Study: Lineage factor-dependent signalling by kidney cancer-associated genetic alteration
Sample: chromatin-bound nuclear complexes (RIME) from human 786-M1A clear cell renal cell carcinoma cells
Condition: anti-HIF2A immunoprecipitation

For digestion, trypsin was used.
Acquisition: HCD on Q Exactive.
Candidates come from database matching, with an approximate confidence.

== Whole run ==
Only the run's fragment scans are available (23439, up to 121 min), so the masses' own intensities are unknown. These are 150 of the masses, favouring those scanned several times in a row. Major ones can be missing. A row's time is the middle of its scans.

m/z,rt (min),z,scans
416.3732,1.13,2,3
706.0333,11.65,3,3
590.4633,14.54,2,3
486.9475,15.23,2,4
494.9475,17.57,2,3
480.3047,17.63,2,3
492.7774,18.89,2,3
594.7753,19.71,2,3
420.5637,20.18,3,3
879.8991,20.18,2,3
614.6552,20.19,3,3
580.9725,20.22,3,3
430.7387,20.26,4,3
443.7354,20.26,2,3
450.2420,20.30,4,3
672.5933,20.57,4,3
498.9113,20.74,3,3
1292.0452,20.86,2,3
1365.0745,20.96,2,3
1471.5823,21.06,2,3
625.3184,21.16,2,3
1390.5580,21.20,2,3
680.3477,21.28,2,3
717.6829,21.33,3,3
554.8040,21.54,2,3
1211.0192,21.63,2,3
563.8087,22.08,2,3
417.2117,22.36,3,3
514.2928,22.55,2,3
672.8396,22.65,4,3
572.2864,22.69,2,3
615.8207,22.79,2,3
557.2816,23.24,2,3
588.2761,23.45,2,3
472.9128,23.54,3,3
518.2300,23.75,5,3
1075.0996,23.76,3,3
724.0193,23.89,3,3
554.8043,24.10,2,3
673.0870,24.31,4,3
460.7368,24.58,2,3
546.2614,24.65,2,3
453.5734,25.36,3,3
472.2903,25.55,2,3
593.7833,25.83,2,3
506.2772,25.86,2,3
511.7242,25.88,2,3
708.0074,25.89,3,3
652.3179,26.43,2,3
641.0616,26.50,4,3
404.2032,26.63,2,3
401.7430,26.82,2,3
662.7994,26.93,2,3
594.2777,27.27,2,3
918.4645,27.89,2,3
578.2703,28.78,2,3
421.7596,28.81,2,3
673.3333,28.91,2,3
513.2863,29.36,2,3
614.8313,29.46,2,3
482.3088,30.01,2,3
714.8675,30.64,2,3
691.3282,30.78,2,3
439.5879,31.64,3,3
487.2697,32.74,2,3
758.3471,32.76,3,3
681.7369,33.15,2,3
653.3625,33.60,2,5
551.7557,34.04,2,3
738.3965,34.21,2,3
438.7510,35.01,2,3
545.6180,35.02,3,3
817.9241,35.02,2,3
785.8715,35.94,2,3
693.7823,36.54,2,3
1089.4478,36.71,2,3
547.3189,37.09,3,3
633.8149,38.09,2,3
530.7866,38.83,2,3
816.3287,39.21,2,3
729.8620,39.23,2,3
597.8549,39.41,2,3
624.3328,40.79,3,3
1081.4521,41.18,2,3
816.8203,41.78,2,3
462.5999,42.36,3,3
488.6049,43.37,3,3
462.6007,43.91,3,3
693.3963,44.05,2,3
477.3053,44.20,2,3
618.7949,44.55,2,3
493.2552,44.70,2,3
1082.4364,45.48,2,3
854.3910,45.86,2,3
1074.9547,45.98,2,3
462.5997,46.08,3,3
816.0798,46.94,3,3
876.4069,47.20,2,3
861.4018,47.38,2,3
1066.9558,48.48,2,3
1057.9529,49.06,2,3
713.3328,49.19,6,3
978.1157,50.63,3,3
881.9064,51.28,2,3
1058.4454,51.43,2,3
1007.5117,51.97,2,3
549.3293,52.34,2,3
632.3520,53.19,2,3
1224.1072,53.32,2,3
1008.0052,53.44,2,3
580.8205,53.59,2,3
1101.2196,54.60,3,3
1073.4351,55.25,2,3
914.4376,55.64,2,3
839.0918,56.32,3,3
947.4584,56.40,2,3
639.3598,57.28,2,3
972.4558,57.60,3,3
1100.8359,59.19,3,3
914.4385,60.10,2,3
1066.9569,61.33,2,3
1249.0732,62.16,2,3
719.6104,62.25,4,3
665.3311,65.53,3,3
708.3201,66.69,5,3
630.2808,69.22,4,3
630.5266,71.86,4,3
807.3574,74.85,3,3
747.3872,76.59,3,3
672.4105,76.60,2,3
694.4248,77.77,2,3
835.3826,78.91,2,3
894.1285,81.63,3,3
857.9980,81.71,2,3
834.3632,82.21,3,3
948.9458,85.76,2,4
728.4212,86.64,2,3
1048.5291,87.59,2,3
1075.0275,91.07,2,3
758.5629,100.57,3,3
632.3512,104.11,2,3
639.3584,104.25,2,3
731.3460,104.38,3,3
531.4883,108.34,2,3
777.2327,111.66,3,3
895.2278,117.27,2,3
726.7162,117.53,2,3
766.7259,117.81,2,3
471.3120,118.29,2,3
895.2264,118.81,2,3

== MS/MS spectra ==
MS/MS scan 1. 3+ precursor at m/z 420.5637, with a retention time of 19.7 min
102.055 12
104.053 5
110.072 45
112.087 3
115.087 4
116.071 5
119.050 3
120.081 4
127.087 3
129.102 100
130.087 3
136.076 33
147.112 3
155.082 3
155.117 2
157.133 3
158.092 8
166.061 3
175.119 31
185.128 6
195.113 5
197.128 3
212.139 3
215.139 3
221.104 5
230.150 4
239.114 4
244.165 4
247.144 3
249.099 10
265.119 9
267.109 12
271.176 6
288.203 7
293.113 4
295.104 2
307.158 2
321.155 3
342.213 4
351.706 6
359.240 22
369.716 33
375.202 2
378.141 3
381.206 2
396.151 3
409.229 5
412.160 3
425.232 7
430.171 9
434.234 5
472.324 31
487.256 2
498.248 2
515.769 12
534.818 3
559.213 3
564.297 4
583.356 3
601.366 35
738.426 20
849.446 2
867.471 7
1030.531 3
Fragment annotation: 175.12 y(1) +R | 288.20 y(2) +L | 359.24 y(3) +A | 472.32 y(4) +L | 601.37 y(5) +E | 738.43 y(6) +H | 369.72 y(6)^2+ | 867.47 y(7) +E | 434.23 y(7)^2+ | 1030.53 y(8) +Y | 515.77 y(8)^2+ | 230.15 b(2) +TK | 158.09 y(1)-NH3 | 271.18 y(2)-NH3 | 342.21 y(3)-NH3 | 583.36 y(5)-H2O | 425.23 y(7)-H2O^2+ | 212.14 b(2)-H2O | 375.20 b(3)-H2O | 321.16 b(5)-H2O^2+ | 157.13 int(LA-CO) | 185.13 int(LA) | 239.11 int(EH-CO) | 249.10 int(EH-H2O) | 265.12 int(YE-CO) | 267.11 int(EH) | 293.11 int(YE) | 378.14 int(EHE-H2O) | 396.15 int(EHE) | 412.16 int(YEH-H2O) | 430.17 int(YEH) | 559.21 int(YEHE) | 102.06 imm E | 110.07 imm H | 112.09 imm R-NH3 | 136.08 imm Y
Candidate peptides:
1. TKYEHELALR | high, 99%

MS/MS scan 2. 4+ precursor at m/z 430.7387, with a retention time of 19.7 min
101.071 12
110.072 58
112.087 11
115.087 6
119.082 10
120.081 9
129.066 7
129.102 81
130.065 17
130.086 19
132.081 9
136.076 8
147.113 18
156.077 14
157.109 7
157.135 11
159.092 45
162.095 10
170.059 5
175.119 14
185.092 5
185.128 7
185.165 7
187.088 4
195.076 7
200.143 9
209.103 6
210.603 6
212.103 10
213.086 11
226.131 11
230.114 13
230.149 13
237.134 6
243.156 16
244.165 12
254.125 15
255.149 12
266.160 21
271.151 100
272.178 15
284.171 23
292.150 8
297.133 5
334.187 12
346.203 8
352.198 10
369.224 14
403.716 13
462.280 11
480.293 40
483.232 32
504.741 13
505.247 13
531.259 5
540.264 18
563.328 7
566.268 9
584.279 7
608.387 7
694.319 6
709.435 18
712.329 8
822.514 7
Fragment annotation: 147.11 y(1) +K | 284.17 y(2) +H | 480.29 y(4) +PV | 608.39 y(5) +K | 709.44 y(6) +T | 822.51 y(7) +I | 271.15 b(2) +RN | 483.23 b(4) +PD | 584.28 b(5) +T | 712.33 b(6) +Q | 129.10 y(1)-H2O | 130.09 y(1)-NH3 | 266.16 y(2)-H2O | 462.28 y(4)-H2O | 254.13 b(2)-NH3 | 566.27 b(5)-H2O | 694.32 b(6)-H2O | 243.16 a(2) | 185.09 int(PD-CO) | 212.10 int(NP) | 213.09 int(PD) | 230.11 int(TQ) | 230.15 int(TK) | 237.13 int(VH) | 334.19 int(PVH) | 101.07 imm Q | 110.07 imm H | 112.09 imm R-NH3 | 159.09 imm W
Candidate peptides:
1. RNPDTQWITKPVHK | high, 99%

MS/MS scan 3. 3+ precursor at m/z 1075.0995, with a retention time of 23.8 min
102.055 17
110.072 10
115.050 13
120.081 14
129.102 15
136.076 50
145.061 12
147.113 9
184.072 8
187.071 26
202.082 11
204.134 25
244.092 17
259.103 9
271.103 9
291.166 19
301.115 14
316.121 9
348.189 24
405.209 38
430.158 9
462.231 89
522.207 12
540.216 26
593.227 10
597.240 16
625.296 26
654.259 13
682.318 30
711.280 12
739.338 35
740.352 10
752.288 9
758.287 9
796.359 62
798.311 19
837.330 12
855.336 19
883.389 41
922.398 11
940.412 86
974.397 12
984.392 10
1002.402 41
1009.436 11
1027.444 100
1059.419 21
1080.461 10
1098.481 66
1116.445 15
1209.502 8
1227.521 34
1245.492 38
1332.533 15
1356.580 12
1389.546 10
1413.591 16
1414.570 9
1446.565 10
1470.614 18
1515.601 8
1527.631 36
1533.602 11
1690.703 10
Fragment annotation: 147.11 y(1) +K | 204.13 y(2) +G | 291.17 y(3) +S | 348.19 y(4) +G | 405.21 y(5) +G | 462.23 y(6) +G | 625.30 y(7) +Y | 682.32 y(8) +G | 739.34 y(9) +G | 796.36 y(10) +G | 883.39 y(11) +S | 940.41 y(12) +G | 1027.44 y(13) +S | 1098.48 y(14) +A | 1227.52 y(15) +E | 1356.58 y(16) +E | 1413.59 y(17) +G | 1470.61 y(18) +G | 1527.63 y(19) +G | 1690.70 y(20) +Y | 115.05 b(2) +GG | 202.08 b(3) +S | 259.10 b(4) +G | 316.12 b(5) +G | 540.22 b(7) +SH | 597.24 b(8) +G | 654.26 b(9) +G | 711.28 b(10) +G | 798.31 b(11) +S | 855.34 b(12) +G | 1002.40 b(13) +F | 1059.42 b(14) +G | 1116.45 b(15) +G | 1245.49 b(16) +E | 1332.53 b(17) +S | 1389.55 b(18) +G | 1446.57 b(19) +G | 1533.60 b(20) +S | 129.10 y(1)-H2O | 922.40 y(12)-H2O | 1009.44 y(13)-H2O | 1080.46 y(14)-H2O | 1209.50 y(15)-H2O | 184.07 b(3)-H2O | 522.21 b(7)-H2O | 837.33 b(12)-H2O | 984.39 b(13)-H2O | 1515.60 b(20)-H2O | 145.06 int(GS) | 187.07 int(GE) | 244.09 int(GGE) | 301.12 int(GGGE) | 102.06 imm E | 110.07 imm H | 120.08 imm F | 136.08 imm Y
Candidate peptides:
1. GGSGGSHGGGSGFGGESGGSYGGGEEASGSGGGYGGGSGK | high, 99%

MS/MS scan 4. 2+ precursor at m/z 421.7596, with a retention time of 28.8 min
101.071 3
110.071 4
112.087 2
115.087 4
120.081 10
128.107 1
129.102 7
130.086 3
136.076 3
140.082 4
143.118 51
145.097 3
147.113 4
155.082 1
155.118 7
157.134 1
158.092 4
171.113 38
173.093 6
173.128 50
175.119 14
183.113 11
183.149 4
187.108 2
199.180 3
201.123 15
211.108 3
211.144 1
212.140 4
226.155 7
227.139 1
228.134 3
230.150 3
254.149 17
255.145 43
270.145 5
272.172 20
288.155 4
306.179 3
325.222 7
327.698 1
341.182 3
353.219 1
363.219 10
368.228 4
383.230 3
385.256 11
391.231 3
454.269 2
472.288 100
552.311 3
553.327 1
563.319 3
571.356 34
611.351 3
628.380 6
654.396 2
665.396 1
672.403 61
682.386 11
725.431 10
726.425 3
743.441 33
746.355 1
Fragment annotation: 175.12 y(1) +R | 272.17 y(2) +P | 385.26 y(3) +L | 472.29 y(4) +S | 672.40 y(6) +TV | 743.44 y(7) +A | 171.11 b(2) +VA | 158.09 y(1)-NH3 | 255.15 y(2)-NH3 | 368.23 y(3)-NH3 | 228.13 y(4)-NH3^2+ | 654.40 y(6)-H2O | 327.70 y(6)-H2O^2+ | 725.43 y(7)-H2O | 363.22 y(7)-H2O^2+ | 254.15 b(3)-H2O | 353.22 b(4)-H2O | 143.12 a(2) | 145.10 int(AT-CO) | 155.08 int(AT-H2O) | 173.09 int(AT) | 173.13 int(TV-CO) | 183.11 int(TV-H2O) | 183.15 int(LP-CO) | 187.11 int(VS) | 201.12 int(TV) | 211.14 int(LP) | 270.15 int(TVS-H2O) | 288.16 int(TVS) | 112.09 imm R-NH3
Candidate peptides:
1. VATVSLPR | high, 99%

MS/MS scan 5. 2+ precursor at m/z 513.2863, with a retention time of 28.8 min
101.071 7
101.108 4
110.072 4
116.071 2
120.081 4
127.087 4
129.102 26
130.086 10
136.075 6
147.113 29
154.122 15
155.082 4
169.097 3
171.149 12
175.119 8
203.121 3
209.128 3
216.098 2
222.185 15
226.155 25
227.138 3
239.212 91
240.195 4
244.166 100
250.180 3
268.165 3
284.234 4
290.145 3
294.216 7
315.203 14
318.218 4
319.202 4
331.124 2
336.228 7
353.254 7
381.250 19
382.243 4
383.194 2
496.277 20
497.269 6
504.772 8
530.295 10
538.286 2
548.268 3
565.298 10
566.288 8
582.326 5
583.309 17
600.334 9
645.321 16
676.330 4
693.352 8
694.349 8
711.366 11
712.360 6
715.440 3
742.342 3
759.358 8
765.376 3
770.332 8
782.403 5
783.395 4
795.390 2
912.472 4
Fragment annotation: 147.11 y(1) +K | 244.17 y(2) +P | 600.33 y(5) +VEQ | 226.16 b(2) +KP | 782.40 b(7) | 129.10 y(1)-H2O | 130.09 y(1)-NH3 | 227.14 y(2)-NH3 | 582.33 y(5)-H2O | 583.31 y(5)-NH3 | 711.37 y(6)-H2O | 209.13 b(2)-NH3 | 765.38 b(7)-NH3 | 383.19 b(7)-NH3^2+ | 101.11 a(1) | 504.77 prec-NH3^2+ | 101.07 imm Q
Candidate peptides:
1. KPAEVEQPK | high, 98%

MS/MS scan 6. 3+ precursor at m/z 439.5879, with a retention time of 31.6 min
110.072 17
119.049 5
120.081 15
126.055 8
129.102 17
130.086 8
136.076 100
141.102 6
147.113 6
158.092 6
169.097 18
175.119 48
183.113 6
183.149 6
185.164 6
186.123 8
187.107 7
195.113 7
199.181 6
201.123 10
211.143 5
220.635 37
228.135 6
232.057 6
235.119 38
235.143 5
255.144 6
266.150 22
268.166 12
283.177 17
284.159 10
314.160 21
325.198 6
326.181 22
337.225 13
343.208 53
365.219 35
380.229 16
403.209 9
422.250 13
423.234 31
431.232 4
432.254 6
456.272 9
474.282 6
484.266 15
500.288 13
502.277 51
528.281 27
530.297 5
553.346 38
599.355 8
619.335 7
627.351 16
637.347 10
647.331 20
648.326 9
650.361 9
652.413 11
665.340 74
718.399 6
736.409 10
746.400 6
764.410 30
Fragment annotation: 175.12 y(1) +R | 343.21 y(3) +PA | 220.64 y(4)^2+ +P | 553.35 y(5) +L | 652.41 y(6) +V | 235.12 b(2) +HP | 403.21 b(4) +PA | 502.28 b(5) +V | 665.34 b(6) +Y | 764.41 b(7) +V | 158.09 y(1)-NH3 | 325.20 y(3)-H2O | 326.18 y(3)-NH3 | 422.25 y(4)-H2O | 423.23 y(4)-NH3 | 314.16 b(3)-H2O | 484.27 b(5)-H2O | 647.33 b(6)-H2O | 746.40 b(7)-H2O | 474.28 a(5) | 637.35 a(6) | 736.41 a(7) | 141.10 int(PA-CO) | 169.10 int(PA) | 183.15 int(LP-CO) | 195.11 int(PP) | 211.14 int(LP) | 266.15 int(PPA) | 268.17 int(PAV) | 365.22 int(PPAV) | 431.23 int(PAVY) | 528.28 int(PPAVY) | 530.30 int(PAVYV) | 627.35 int(PPAVYV) | 110.07 imm H | 136.08 imm Y
Candidate peptides:
1. HPPAVYVLPPAR | high, 99%

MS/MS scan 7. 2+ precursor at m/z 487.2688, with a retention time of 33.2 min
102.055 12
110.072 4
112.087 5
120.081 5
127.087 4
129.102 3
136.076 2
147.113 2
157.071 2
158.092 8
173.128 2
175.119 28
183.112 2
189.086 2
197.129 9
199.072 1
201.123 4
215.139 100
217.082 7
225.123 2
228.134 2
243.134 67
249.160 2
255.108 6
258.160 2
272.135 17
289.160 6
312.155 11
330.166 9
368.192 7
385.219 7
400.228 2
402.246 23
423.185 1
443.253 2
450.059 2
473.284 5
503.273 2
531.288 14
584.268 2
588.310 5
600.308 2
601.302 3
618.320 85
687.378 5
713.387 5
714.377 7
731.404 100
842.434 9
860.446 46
Fragment annotation: 175.12 y(1) +R | 289.16 y(2) +N | 402.25 y(3) +L | 531.29 y(4) +E | 618.32 y(5) +S | 731.40 y(6) +I | 860.45 y(7) +E | 243.13 b(2) +IE | 443.25 b(4) +IS | 158.09 y(1)-NH3 | 272.14 y(2)-NH3 | 385.22 y(3)-NH3 | 600.31 y(5)-H2O | 713.39 y(6)-H2O | 714.38 y(6)-NH3 | 842.43 y(7)-H2O | 225.12 b(2)-H2O | 215.14 a(2) | 173.13 int(IS-CO) | 183.11 int(IS-H2O) | 189.09 int(SE-CO) | 199.07 int(SE-H2O) | 201.12 int(IS) | 217.08 int(SE) | 228.13 int(LN) | 312.16 int(EIS-H2O) | 330.17 int(EIS) | 102.06 imm E | 112.09 imm R-NH3
Candidate peptides:
1. IEISELNR | high, 99%

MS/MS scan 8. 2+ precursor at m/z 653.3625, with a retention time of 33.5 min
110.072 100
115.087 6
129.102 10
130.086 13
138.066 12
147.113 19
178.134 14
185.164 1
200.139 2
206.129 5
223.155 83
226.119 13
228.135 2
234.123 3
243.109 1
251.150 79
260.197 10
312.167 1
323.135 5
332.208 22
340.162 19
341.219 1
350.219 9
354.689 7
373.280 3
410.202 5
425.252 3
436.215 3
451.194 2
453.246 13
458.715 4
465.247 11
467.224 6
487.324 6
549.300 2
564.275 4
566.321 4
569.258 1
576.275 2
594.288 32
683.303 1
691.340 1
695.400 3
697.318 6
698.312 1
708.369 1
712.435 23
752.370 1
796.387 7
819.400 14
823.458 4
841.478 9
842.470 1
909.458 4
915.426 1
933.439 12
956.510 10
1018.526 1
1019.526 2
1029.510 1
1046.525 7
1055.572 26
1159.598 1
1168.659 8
Fragment annotation: 147.11 y(1) +K | 260.20 y(2) +I | 373.28 y(3) +L | 487.32 y(4) +N | 712.44 y(6) +PQ | 841.48 y(7) +E | 956.51 y(8) +D | 1055.57 y(9) +V | 1168.66 y(10) +L | 251.15 b(2) +HL | 350.22 b(3) +V | 465.25 b(4) +D | 594.29 b(5) +E | 691.34 b(6) +P | 819.40 b(7) +Q | 410.20 b(7)^2+ | 933.44 b(8) +N | 467.22 b(8)^2+ | 1046.53 b(9) +L | 129.10 y(1)-H2O | 130.09 y(1)-NH3 | 332.21 b(3)-H2O | 576.28 b(5)-H2O | 915.43 b(8)-H2O | 458.72 b(8)-NH3^2+ | 223.16 a(2) | 1018.53 a(9) | 200.14 int(NL-CO) | 226.12 int(PQ) | 228.14 int(NL) | 243.11 int(QN) | 340.16 int(PQN) | 341.22 int(NLI) | 453.25 int(PQNL) | 110.07 imm H
Candidate peptides:
1. HLVDEPQNLIK | high, 99%

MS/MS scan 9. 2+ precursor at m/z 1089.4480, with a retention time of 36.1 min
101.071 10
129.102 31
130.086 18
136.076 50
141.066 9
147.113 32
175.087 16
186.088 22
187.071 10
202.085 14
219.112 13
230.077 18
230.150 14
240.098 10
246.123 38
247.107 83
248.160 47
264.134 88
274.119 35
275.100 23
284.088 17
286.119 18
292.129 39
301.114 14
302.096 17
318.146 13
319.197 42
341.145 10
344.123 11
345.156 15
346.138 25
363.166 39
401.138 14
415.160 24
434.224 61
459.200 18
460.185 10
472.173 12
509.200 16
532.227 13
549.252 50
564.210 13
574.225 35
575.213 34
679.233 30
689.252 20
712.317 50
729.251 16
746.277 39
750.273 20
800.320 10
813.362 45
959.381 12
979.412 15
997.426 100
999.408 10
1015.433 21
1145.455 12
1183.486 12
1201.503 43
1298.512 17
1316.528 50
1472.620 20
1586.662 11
Fragment annotation: 147.11 y(1) +K | 248.16 y(2) +T | 319.20 y(3) +A | 434.22 y(4) +D | 549.25 y(5) +D | 712.32 y(6) +Y | 813.36 y(7) +T | 1015.43 y(8) +W(+15.99) | 1201.50 y(10) +GE | 1316.53 y(11) +D | 1472.62 y(13) +GV | 1586.66 y(14) +N | 292.13 b(2) +QY | 363.17 b(3) +A | 129.10 y(1)-H2O | 130.09 y(1)-NH3 | 230.15 y(2)-H2O | 532.23 y(5)-NH3 | 997.43 y(8)-H2O | 1183.49 y(10)-H2O | 1298.51 y(11)-H2O | 274.12 b(2)-H2O | 275.10 b(2)-NH3 | 345.16 b(3)-H2O | 346.14 b(3)-NH3 | 459.20 b(4)-H2O | 460.19 b(4)-NH3 | 574.23 b(5)-H2O | 575.21 b(5)-NH3 | 689.25 b(6)-NH3 | 746.28 b(7)-NH3 | 959.38 b(9)-H2O | 1145.46 b(11)-H2O | 101.07 a(1) | 264.13 a(2) | 186.09 int(AN) | 187.07 int(GE) | 230.08 int(ND) | 284.09 int(DGE-H2O) | 301.11 int(AND) | 302.10 int(DGE) | 344.12 int(NDN) | 415.16 int(ANDN) | 136.08 imm Y
Candidate peptides:
1. QYANDNGVDGEW(+15.99)TYDDATK | fairly high, 90%

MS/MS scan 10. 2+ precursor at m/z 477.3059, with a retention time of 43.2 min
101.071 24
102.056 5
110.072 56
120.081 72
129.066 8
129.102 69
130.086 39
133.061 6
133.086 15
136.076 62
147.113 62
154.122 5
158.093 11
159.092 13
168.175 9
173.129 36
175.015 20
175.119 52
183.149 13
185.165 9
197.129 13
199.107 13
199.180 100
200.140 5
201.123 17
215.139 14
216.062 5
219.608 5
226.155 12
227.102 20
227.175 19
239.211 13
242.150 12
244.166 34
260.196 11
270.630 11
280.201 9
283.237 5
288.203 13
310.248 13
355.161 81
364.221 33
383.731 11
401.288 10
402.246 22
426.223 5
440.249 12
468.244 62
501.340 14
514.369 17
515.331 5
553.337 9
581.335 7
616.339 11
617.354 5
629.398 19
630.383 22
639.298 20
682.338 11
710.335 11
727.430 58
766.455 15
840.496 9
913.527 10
Fragment annotation: 147.11 y(1) +K | 260.20 y(2) +I | 501.34 y(4) +QL | 630.38 y(5) +E | 727.43 y(6) +P | 364.22 y(6)^2+ | 227.18 b(2) +LL | 581.34 b(5) +PEQ | 129.10 y(1)-H2O | 130.09 y(1)-NH3 | 199.18 a(2) | 553.34 a(5) | 355.16 int(PEQ) | 468.24 int(LPEQ) | 101.07 imm Q | 102.06 imm E
Candidate peptides:
1. LLPEQLIK | fairly high, 95%

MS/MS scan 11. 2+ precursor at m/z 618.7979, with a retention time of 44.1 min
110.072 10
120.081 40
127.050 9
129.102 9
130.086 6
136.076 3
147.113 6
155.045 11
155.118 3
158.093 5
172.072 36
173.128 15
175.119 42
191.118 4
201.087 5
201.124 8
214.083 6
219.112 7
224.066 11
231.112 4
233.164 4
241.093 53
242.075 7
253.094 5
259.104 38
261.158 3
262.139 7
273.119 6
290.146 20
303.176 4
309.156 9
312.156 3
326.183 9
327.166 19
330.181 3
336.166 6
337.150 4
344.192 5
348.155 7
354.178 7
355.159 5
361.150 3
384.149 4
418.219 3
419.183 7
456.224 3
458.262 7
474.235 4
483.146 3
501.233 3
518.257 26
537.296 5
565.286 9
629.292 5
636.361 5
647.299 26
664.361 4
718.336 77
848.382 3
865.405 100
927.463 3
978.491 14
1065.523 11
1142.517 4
Fragment annotation: 175.12 y(1) +R | 290.15 y(2) +D | 518.26 y(4) +VE | 647.30 y(5) +E | 718.34 y(6) +A | 865.41 y(7) +F | 978.49 y(8) +L | 1065.52 y(9) +S | 172.07 b(2) +GN | 259.10 b(3) +S | 158.09 y(1)-NH3 | 273.12 y(2)-NH3 | 501.23 y(4)-NH3 | 629.29 y(5)-H2O | 848.38 y(7)-NH3 | 155.05 b(2)-NH3 | 241.09 b(3)-H2O | 242.08 b(3)-NH3 | 354.18 b(4)-H2O | 355.16 b(4)-NH3 | 231.11 a(3) | 173.13 int(SL-CO) | 191.12 int(FA-CO) | 201.09 int(AE) | 201.12 int(SL) | 219.11 int(FA) | 233.16 int(LF-CO) | 261.16 int(LF) | 348.16 int(FAE) | 120.08 imm F
Candidate peptides:
1. GNSLFAEVEDR | high, 99%

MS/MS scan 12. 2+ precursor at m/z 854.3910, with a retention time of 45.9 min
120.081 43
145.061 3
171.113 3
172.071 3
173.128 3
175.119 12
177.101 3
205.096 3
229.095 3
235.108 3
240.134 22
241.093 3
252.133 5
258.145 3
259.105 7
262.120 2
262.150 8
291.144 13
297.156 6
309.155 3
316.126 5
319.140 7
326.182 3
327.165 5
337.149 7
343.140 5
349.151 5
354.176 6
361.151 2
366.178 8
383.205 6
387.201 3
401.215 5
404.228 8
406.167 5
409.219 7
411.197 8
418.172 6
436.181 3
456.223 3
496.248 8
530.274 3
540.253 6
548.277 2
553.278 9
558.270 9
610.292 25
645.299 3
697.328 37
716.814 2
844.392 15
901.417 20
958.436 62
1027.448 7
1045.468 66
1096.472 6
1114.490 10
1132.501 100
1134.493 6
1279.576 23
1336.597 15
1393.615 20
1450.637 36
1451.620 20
Fragment annotation: 175.12 y(1) +R | 262.15 y(2) +S | 409.22 y(3) +F | 496.25 y(4) +S | 553.28 y(5) +G | 610.29 y(6) +G | 697.33 y(7) +S | 844.39 y(8) +F | 901.42 y(9) +G | 958.44 y(10) +G | 1045.47 y(11) +S | 1132.50 y(12) +S | 1279.58 y(13) +F | 1336.60 y(14) +G | 1393.62 y(15) +G | 1450.64 y(16) +G | 145.06 b(2) +GS | 258.15 b(3) +L | 1027.45 y(11)-H2O | 1114.49 y(12)-H2O | 716.81 y(16)-H2O^2+ | 240.13 b(3)-H2O | 297.16 b(4)-H2O | 354.18 b(5)-H2O | 411.20 b(6)-H2O | 558.27 b(7)-H2O | 645.30 b(8)-H2O | 171.11 int(LG) | 172.07 int(GGG) | 177.10 int(GF-CO) | 205.10 int(GF) | 235.11 int(FS) | 262.12 int(GGF) | 319.14 int(GGGF) | 349.15 int(GGFS) | 120.08 imm F
Candidate peptides:
1. GSLGGGFSSGGFSGGSFSR | high, 99%

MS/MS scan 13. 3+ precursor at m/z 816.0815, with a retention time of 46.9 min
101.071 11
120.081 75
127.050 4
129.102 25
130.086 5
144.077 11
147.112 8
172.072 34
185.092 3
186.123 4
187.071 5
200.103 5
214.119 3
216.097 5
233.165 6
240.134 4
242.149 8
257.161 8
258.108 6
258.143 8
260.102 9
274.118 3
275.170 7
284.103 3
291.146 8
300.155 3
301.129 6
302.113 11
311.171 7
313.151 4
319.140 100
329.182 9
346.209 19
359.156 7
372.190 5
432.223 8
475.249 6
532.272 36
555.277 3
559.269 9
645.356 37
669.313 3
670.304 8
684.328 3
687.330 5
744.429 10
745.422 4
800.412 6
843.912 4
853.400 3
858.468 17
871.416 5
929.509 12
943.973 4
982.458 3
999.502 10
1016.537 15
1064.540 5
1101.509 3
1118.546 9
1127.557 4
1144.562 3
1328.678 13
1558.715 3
Fragment annotation: 147.11 y(1) +K | 275.17 y(2) +Q | 346.21 y(3) +A | 475.25 y(4) +E | 532.27 y(5) +G | 645.36 y(6) +L | 744.43 y(7) +V | 858.47 y(8) +N | 929.51 y(9) +A | 1016.54 y(10) +S | 1328.68 y(13) +PSQ | 1558.72 y(15) +DD | 843.91 y(16)^2+ +K | 943.97 y(18)^2+ +SL | 1064.54 y(20)^2+ +IQ | 172.07 b(2) +NG | 319.14 b(3) +F | 432.22 b(4) +I | 1118.55 b(10) | 129.10 y(1)-H2O | 130.09 y(1)-NH3 | 257.16 y(2)-H2O | 258.14 y(2)-NH3 | 329.18 y(3)-NH3 | 999.50 y(10)-NH3 | 1127.56 y(11)-NH3 | 301.13 b(3)-H2O | 302.11 b(3)-NH3 | 1101.51 b(10)-NH3 | 144.08 a(2) | 291.15 a(3) | 185.09 int(PS) | 186.12 int(NV-CO) | 187.07 int(GE) | 200.10 int(AQ) | 214.12 int(NV) | 216.10 int(QS) | 242.15 int(IQ) | 258.11 int(GEA) | 300.16 int(LGE) | 313.15 int(PSQ) | 359.16 int(KDD) | 372.19 int(SANV) | 101.07 imm Q | 120.08 imm F
Candidate peptides:
1. NGFIQSLKDDPSQSANVLGEAQK | high, 99%

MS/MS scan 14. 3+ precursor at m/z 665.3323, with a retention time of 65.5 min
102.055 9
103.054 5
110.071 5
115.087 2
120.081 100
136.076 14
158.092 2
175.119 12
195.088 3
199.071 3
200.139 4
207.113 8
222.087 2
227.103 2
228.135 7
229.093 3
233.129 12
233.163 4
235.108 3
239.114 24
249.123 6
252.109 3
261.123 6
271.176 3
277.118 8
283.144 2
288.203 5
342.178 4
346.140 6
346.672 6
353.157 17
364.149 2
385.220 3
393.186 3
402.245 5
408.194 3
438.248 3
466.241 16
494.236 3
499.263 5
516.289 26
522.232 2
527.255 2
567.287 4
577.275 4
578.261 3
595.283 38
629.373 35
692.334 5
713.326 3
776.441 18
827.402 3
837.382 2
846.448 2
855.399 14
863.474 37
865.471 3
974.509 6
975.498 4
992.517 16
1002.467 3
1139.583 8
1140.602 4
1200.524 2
Fragment annotation: 175.12 y(1) +R | 288.20 y(2) +L | 402.25 y(3) +N | 516.29 y(4) +N | 629.37 y(5) +I | 776.44 y(6) +F | 863.47 y(7) +S | 992.52 y(8) +E | 1139.58 y(9) +F | 239.11 b(2) +TH | 353.16 b(3) +N | 466.24 b(4) +L | 595.28 b(5) +E | 692.33 b(6) +P | 346.67 b(6)^2+ | 855.40 b(7) +Y | 1002.47 b(8) +F | 158.09 y(1)-NH3 | 271.18 y(2)-NH3 | 385.22 y(3)-NH3 | 499.26 y(4)-NH3 | 846.45 y(7)-NH3 | 974.51 y(8)-H2O | 975.50 y(8)-NH3 | 577.28 b(5)-H2O | 578.26 b(5)-NH3 | 837.38 b(7)-H2O | 1200.52 b(10)-H2O | 438.25 a(4) | 567.29 a(5) | 827.40 a(7) | 200.14 int(NL-CO) | 207.11 int(SF-CO) | 227.10 int(EP) | 228.14 int(NL) | 229.09 int(NN) | 233.13 int(PY-CO) | 235.11 int(SF) | 249.12 int(FE-CO) | 252.11 int(HN) | 261.12 int(PY) | 277.12 int(FE) | 342.18 int(INN) | 346.14 int(FES-H2O) | 364.15 int(FES) | 408.19 int(PYF) | 494.24 int(HNLE) | 102.06 imm E | 110.07 imm H | 120.08 imm F | 136.08 imm Y
Candidate peptides:
1. THNLEPYFESFINNLR | high, 99%

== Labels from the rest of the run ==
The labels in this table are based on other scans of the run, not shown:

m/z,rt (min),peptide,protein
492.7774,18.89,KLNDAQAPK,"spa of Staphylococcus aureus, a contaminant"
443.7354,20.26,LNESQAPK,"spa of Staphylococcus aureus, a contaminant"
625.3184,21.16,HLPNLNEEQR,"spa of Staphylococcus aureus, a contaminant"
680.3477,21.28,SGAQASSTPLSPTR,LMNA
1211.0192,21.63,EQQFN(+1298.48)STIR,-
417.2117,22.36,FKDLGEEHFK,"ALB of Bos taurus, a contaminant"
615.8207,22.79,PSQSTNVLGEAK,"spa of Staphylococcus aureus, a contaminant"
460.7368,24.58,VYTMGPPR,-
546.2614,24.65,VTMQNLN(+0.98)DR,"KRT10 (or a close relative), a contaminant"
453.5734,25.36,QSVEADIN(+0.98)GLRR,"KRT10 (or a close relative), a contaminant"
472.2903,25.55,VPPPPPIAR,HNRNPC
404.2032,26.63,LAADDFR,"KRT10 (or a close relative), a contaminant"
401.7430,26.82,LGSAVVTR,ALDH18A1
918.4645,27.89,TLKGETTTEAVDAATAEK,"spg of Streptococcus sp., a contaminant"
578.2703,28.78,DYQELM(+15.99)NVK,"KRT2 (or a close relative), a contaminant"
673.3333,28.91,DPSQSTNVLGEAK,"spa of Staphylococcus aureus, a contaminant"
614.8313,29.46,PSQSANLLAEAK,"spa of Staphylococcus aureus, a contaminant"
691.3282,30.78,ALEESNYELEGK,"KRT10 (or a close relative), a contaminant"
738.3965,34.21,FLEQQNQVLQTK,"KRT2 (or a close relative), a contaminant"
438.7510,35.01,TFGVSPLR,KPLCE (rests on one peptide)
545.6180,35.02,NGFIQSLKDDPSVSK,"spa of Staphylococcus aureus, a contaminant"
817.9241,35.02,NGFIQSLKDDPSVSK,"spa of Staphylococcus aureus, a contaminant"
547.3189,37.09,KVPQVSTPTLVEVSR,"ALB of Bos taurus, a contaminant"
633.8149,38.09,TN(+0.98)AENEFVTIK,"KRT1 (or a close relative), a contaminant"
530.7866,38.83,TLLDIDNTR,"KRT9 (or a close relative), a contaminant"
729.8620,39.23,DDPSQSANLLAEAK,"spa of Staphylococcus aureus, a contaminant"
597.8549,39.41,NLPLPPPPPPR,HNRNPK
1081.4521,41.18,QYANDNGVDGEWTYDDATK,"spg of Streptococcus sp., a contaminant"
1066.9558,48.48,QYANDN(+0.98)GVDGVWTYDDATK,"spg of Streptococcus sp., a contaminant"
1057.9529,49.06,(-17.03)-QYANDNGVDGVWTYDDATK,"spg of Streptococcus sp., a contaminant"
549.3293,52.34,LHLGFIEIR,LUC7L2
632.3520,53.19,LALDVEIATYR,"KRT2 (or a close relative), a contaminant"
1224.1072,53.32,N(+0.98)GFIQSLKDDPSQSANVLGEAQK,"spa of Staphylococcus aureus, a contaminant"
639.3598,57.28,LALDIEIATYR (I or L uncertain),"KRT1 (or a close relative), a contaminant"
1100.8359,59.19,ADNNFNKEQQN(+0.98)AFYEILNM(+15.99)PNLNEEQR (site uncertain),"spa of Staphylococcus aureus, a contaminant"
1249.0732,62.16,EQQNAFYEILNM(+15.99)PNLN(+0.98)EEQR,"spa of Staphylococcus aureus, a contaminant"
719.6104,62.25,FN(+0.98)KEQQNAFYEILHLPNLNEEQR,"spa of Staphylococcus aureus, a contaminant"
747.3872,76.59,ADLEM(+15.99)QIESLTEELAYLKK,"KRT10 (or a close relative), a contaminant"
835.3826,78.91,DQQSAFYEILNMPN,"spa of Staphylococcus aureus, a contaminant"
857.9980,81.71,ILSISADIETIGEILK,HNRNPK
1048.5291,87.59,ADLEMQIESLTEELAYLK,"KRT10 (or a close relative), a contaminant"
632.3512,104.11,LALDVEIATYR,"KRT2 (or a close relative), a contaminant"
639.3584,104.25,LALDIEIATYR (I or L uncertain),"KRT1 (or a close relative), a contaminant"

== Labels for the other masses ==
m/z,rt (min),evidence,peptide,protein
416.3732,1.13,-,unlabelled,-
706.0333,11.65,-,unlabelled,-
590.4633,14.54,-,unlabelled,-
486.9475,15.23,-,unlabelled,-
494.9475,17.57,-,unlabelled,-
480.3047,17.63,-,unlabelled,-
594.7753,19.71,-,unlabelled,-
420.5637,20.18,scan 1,TKYEHELALR,"KRT16 (or a close relative), a contaminant"
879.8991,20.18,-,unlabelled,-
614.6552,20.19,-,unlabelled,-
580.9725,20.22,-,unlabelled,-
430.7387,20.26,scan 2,RNPDTQWITKPVHK,RPL15
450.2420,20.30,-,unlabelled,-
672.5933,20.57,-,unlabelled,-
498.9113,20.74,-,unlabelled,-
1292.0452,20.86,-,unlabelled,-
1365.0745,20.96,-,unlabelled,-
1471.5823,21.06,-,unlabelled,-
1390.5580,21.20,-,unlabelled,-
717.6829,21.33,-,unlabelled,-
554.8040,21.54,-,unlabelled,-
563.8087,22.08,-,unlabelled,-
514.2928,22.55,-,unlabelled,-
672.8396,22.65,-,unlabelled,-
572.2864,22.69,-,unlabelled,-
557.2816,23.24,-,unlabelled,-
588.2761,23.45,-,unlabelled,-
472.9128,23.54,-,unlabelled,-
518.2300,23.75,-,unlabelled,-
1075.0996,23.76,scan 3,GGSGGSHGGGSGFGGESGGSYGGGEEASGSGGGYGGGSGK,"KRT9 (or a close relative), a contaminant"
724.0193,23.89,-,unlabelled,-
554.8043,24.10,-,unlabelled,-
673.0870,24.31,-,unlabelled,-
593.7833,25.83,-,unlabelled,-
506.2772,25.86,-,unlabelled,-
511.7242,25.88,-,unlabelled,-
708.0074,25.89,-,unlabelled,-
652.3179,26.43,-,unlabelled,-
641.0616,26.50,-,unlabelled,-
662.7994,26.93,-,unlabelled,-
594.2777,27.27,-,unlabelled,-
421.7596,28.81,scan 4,VATVSLPR,"Trypsin (P00761) of Sus scrofa, a contaminant"
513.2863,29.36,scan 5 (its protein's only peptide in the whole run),KPAEVEQPK,TRDN (rests on one peptide)
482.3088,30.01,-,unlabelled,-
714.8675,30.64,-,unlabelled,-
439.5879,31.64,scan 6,HPPAVYVLPPAR,-
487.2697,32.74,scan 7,IEISELNR,"KRT2 (or a close relative), a contaminant"
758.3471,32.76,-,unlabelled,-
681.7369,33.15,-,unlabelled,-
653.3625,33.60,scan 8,HLVDEPQNLIK,"ALB of Bos taurus, a contaminant"
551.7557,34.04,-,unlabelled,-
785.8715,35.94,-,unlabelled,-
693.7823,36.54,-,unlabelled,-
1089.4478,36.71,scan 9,QYANDNGVDGEW(+15.99)TYDDATK,"spg of Streptococcus sp., a contaminant"
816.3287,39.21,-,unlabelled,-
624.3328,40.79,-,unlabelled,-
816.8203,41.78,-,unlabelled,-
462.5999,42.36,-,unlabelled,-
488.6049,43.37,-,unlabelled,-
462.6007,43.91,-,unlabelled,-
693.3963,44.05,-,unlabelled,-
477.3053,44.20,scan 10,LLPEQLIK,NUP205 (or a close relative)
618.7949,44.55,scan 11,GNSLFAEVEDR,SPDL1
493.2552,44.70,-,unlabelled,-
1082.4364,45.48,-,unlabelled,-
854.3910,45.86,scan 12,GSLGGGFSSGGFSGGSFSR,"KRT10 (or a close relative), a contaminant"
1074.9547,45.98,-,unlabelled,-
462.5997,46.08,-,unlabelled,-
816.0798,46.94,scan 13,NGFIQSLKDDPSQSANVLGEAQK,"spa of Staphylococcus aureus, a contaminant"
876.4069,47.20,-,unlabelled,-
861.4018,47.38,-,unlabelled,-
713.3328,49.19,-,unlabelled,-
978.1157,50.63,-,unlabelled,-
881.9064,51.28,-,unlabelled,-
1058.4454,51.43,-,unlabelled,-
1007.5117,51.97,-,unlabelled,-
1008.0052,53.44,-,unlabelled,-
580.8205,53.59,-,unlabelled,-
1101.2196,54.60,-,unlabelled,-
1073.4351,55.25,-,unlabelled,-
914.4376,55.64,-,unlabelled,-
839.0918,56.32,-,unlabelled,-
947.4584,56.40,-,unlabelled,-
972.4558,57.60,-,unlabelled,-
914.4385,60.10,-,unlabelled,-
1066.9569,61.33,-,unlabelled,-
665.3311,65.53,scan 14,THNLEPYFESFINNLR,"KRT1 (or a close relative), a contaminant"
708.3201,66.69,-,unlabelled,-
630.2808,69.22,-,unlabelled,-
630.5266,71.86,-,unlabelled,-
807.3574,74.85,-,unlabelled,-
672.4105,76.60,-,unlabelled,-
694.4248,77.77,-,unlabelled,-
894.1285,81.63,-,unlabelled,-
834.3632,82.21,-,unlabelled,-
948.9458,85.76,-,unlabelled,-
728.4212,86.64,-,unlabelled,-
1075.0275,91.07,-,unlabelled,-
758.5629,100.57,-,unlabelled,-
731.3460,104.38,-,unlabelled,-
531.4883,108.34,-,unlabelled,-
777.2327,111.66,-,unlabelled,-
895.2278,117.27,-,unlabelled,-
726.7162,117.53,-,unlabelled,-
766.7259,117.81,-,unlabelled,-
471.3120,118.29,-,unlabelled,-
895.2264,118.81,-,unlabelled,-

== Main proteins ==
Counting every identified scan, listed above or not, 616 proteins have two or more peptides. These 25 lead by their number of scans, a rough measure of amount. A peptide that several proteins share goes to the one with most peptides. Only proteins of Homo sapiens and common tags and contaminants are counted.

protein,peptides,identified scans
"Immunoglobulin G-binding protein A (spa, P38507, Staphylococcus aureus), a common contaminant",100,404
"Keratin, type II cytoskeletal 2 epidermal (KRT2, P35908), a common contaminant",70,156
"Keratin, type I cytoskeletal 10 (KRT10, P13645), a common contaminant",43,148
"Keratin, type II cytoskeletal 1 (KRT1, P04264), a common contaminant",45,128
"Albumin (ALB, P02769, Bos taurus), a common contaminant",38,109
"Immunoglobulin G-binding protein G (spg, P06654, Streptococcus sp.), a common contaminant",38,97
"Keratin, type I cytoskeletal 9 (KRT9, P35527), a common contaminant",32,68
"Prelamin-A/C (LMNA, P02545)",41,64
"Vimentin (VIM, P08670)",34,63
"Filamin-A (FLNA, P21333)",48,53
"ATP-dependent RNA helicase A (DHX9, Q08211)",36,47
"Lamin-B1 (LMNB1, P20700)",26,43
"Keratin, type I cytoskeletal 14 (KRT14, P02533), a common contaminant",28,37
"Plectin (PLEC, Q15149)",34,34
"Myosin-9 (MYH9, P35579)",31,32
"Protein bicaudal C homolog 1 (BICC1, Q9H694)",26,32
"Splicing factor, proline- and glutamine-rich (SFPQ, P23246)",22,31
"Heterogeneous nuclear ribonucleoprotein A1 (HNRNPA1, P09651)",20,30
"Desmoplakin (DSP, P15924)",28,29
"Coatomer subunit alpha (COPA, P53621)",28,29
"Protein Spindly (SPDL1, Q96EA4)",21,29
"ATP-dependent clpX-like chaperone, mitochondrial (CLPX, O76031)",21,28
"Heterogeneous nuclear ribonucleoprotein K (HNRNPK, P61978)",17,28
"Filamin-C (FLNC, Q14315)",24,27
"Serrate RNA effector molecule homolog (SRRT, Q9BXP5)",23,27